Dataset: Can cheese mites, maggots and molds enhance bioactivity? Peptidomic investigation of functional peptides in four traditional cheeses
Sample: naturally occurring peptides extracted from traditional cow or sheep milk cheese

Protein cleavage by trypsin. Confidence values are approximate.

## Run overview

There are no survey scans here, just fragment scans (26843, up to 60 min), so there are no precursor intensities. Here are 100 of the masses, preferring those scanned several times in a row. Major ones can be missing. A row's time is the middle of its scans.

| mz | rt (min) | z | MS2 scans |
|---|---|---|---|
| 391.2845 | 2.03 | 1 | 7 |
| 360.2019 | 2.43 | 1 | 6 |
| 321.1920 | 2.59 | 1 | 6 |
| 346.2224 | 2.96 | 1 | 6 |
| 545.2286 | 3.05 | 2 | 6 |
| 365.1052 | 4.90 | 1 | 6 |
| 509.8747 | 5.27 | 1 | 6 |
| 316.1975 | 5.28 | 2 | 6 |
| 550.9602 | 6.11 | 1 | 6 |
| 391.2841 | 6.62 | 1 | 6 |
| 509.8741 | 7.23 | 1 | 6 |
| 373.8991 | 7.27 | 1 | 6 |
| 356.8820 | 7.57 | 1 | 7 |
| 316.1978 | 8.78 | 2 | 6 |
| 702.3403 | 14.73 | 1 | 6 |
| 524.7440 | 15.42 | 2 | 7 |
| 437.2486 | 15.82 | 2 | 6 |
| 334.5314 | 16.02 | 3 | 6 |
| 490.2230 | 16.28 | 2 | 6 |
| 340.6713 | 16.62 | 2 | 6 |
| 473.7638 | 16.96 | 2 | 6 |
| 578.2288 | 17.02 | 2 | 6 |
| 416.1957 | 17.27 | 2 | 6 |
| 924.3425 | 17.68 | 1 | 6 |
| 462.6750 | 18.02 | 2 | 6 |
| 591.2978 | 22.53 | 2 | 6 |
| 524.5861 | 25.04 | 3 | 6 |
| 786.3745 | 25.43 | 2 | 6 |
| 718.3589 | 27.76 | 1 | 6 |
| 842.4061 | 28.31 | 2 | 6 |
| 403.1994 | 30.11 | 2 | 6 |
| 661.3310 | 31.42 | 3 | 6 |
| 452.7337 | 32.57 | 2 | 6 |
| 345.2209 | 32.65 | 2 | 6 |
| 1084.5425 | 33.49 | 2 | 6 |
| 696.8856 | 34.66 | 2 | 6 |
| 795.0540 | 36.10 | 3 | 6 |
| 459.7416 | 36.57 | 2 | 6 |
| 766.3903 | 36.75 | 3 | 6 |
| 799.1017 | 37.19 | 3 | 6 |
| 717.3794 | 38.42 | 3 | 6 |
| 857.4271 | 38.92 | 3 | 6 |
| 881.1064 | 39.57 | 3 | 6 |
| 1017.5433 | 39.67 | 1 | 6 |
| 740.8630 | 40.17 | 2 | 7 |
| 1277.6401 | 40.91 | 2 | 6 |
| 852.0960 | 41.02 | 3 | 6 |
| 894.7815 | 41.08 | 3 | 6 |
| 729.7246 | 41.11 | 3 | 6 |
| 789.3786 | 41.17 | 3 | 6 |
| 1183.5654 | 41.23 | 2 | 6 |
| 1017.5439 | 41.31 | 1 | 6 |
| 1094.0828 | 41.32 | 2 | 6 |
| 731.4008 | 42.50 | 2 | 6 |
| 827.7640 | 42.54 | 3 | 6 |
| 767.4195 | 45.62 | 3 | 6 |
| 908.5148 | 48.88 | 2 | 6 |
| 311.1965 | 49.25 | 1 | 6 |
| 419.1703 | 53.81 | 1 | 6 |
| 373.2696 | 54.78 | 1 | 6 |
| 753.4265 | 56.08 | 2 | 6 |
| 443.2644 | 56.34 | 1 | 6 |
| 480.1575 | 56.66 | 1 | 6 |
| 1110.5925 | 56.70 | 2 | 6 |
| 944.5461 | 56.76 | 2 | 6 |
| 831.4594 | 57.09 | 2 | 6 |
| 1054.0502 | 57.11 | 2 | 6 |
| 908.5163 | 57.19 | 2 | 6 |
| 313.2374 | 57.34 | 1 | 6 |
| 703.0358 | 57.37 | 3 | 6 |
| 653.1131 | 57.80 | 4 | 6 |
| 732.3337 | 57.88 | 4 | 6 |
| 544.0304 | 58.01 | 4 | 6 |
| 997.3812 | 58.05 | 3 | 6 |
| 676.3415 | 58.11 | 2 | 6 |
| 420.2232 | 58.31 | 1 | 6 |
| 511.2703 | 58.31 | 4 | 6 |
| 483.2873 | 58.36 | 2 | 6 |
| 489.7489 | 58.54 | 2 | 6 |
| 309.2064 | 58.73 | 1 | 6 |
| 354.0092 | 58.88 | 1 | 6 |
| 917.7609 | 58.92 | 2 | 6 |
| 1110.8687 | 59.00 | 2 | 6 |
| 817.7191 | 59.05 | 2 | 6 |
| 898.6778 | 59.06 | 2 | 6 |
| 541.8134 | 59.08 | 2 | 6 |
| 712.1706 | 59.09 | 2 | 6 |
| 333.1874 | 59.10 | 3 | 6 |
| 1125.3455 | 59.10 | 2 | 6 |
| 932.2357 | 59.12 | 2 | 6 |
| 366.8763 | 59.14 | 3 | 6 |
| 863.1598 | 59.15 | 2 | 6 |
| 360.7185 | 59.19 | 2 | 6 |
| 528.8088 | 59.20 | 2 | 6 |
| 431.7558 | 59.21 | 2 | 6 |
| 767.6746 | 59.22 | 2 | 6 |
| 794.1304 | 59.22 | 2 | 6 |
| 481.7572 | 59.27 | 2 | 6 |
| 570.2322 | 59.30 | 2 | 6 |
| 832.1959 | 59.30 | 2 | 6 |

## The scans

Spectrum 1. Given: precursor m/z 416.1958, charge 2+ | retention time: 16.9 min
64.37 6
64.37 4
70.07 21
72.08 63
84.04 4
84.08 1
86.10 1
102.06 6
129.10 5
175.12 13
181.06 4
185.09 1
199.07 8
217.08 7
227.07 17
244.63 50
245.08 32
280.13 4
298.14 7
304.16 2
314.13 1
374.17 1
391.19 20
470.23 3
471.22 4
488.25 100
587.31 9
Top candidate: EDVPSER (0.99)
Protein: Alpha-S1-casein (CSN1S1, P02662)
Peak assignments:
| m/z | ion |
|---|---|
| 175.12 | y1+ |
| 304.16 | y2+ |
| 391.19 | y3+ |
| 488.25 | y4+ |
| 244.63 | y4++ |
| 587.31 | y5+ |
| 245.08 | b2+ |
| 374.17 | y3-NH3+ |
| 470.23 | y4-H2O+ |
| 471.22 | y4-NH3+ |
| 227.07 | b2-H2O+ |
| 102.06 | a1+ |
| 217.08 | a2+ |
| 185.09 | PS internal |
| 314.13 | PSE internal |
| 70.07 | immonium P |
| 72.08 | immonium V |
| 84.04 | immonium E-H2O |

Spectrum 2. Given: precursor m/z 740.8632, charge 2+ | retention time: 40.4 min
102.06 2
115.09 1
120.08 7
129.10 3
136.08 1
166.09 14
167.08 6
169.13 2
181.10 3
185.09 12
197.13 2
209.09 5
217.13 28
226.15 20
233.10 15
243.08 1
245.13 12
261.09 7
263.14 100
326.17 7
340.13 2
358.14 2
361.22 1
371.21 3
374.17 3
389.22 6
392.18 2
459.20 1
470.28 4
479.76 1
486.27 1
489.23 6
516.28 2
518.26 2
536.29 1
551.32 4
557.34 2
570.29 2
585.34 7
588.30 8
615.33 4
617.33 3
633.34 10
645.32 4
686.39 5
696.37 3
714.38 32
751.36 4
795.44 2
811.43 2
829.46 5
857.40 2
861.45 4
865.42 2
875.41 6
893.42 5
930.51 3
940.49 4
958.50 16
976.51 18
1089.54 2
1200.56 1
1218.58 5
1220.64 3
Top candidate: EMPFPKYPVEPF (0.99)
Protein: Beta-casein (CSN2, P02666)
Peak assignments:
| m/z | ion |
|---|---|
| 166.09 | y1+ |
| 263.14 | y2+ |
| 392.18 | y3+ |
| 588.30 | y5+ |
| 751.36 | y6+ |
| 976.51 | y8+ |
| 1220.64 | y10+ |
| 261.09 | b2+ |
| 358.14 | b3+ |
| 893.42 | b7+ |
| 1089.54 | b9+ |
| 1218.58 | b10+ |
| 245.13 | y2-H2O+ |
| 374.17 | y3-H2O+ |
| 570.29 | y5-H2O+ |
| 861.45 | y7-H2O+ |
| 958.50 | y8-H2O+ |
| 479.76 | y8-H2O++ |
| 243.08 | b2-H2O+ |
| 340.13 | b3-H2O+ |
| 875.41 | b7-H2O+ |
| 102.06 | a1+ |
| 233.10 | a2+ |
| 865.42 | a7+ |
| 169.13 | PV-CO internal |
| 197.13 | PV internal |
| 226.15 | PK internal |
| 326.17 | PVE internal |
| 389.22 | PKY internal |
| 470.28 | PFPK internal |
| 486.27 | PKYP internal |
| 489.23 | YPVE internal |
| 536.29 | FPKY internal |
| 585.34 | PKYPV internal |
| 633.34 | PFPKY internal |
| 714.38 | PKYPVE internal |
| 120.08 | immonium F |
| 136.08 | immonium Y |

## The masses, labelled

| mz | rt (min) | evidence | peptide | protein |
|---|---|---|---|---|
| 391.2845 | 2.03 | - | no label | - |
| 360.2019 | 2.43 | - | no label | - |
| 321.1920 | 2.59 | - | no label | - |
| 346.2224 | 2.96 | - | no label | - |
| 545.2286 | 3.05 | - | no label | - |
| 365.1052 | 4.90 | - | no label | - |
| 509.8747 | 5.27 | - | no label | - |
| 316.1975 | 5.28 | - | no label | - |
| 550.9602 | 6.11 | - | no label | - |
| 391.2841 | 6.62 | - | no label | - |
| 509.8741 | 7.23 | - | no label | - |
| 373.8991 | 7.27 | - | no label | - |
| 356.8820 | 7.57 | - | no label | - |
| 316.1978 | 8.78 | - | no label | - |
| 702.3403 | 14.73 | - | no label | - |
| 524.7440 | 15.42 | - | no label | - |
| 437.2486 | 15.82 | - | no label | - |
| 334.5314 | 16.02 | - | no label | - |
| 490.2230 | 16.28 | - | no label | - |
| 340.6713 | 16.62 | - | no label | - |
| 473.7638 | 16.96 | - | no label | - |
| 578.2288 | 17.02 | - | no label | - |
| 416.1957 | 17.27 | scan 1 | EDVPSER | CSN1S1 |
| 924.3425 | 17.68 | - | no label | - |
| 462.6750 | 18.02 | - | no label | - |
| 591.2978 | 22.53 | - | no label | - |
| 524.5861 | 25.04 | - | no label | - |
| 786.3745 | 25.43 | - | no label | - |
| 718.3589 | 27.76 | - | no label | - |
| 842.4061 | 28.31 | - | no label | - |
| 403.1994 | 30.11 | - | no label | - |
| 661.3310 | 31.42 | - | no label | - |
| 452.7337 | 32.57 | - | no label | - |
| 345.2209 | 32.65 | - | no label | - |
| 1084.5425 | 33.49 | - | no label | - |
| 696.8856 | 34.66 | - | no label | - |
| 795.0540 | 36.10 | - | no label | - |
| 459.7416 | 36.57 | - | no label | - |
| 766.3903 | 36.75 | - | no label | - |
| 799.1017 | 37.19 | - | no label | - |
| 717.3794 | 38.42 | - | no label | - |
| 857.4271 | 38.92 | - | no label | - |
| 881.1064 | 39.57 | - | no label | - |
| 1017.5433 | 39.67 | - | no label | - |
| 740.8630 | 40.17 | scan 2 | EMPFPKYPVEPF | CSN2 |
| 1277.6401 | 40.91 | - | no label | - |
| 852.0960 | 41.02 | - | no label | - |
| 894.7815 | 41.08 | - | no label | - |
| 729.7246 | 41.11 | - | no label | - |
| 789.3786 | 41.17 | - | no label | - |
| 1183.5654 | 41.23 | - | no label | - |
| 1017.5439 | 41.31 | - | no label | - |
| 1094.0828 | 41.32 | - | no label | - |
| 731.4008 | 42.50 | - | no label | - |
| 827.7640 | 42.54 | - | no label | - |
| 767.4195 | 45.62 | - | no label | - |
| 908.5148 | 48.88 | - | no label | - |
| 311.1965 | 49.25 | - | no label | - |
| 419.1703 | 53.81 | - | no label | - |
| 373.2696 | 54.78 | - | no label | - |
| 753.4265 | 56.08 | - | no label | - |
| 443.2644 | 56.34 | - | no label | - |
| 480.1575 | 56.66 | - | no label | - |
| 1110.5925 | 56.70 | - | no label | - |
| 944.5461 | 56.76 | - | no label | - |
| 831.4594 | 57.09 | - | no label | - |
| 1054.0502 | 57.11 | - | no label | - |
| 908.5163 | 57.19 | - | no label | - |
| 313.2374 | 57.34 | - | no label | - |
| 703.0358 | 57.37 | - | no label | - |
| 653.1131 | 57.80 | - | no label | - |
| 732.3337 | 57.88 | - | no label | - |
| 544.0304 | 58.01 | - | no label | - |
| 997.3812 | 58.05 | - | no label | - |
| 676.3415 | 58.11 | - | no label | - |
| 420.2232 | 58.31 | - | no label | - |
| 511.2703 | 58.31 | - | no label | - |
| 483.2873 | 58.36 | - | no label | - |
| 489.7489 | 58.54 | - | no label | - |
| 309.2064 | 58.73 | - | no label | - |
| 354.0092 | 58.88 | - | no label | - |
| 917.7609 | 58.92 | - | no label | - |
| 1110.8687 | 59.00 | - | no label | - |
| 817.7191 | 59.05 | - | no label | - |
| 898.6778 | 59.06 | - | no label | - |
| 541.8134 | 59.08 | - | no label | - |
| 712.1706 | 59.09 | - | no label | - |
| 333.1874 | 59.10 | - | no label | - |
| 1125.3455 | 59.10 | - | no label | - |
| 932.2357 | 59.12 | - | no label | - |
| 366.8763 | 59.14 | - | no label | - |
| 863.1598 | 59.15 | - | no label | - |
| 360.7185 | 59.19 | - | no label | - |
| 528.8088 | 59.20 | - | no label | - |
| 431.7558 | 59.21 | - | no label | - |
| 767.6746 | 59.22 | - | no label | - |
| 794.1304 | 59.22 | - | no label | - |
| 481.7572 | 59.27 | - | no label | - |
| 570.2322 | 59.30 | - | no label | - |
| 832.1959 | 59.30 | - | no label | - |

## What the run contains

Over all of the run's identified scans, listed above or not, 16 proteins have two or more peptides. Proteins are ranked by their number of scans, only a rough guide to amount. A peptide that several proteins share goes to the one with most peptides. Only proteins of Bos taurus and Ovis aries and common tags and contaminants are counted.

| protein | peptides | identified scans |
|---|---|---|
| Alpha-S1-casein (CSN1S1, P02662) | 98 | 269 |
| Alpha-S2-casein (CSN1S2, P02663) | 92 | 250 |
| Beta-casein (CSN2, P02666) | 40 | 129 |
| Beta-lactoglobulin (LGB, P02754) | 29 | 39 |
| Perilipin-2 (PLIN2, Q9TUM6) | 13 | 21 |
| Lactotransferrin (LTF, P24627) | 17 | 19 |
| Kappa-casein (CSN3, P02668) | 16 | 17 |
| Glycosylation-dependent cell adhesion molecule 1 (GLYCAM1, P80195) | 9 | 13 |
| Butyrophilin subfamily 1 member A1 (BTN1A1, P18892) | 6 | 10 |
| Beta-2-microglobulin (B2M, P01888) | 4 | 6 |
| Complement C3 (C3, Q2UVX4) | 4 | 5 |
| Alpha-S1-casein (CSN1S1, P04653, Ovis aries) | 3 | 5 |
| Xanthine dehydrogenase/oxidase (XDH, P80457) | 4 | 4 |
| Cysteine-rich secretory protein 2 (CRISP3, Q3ZCL0) | 4 | 4 |
| Fibrinogen alpha chain (FGA, P02672) | 3 | 3 |
| Catecholamine binding protein (CBP40, Q95KN2) | 3 | 3 |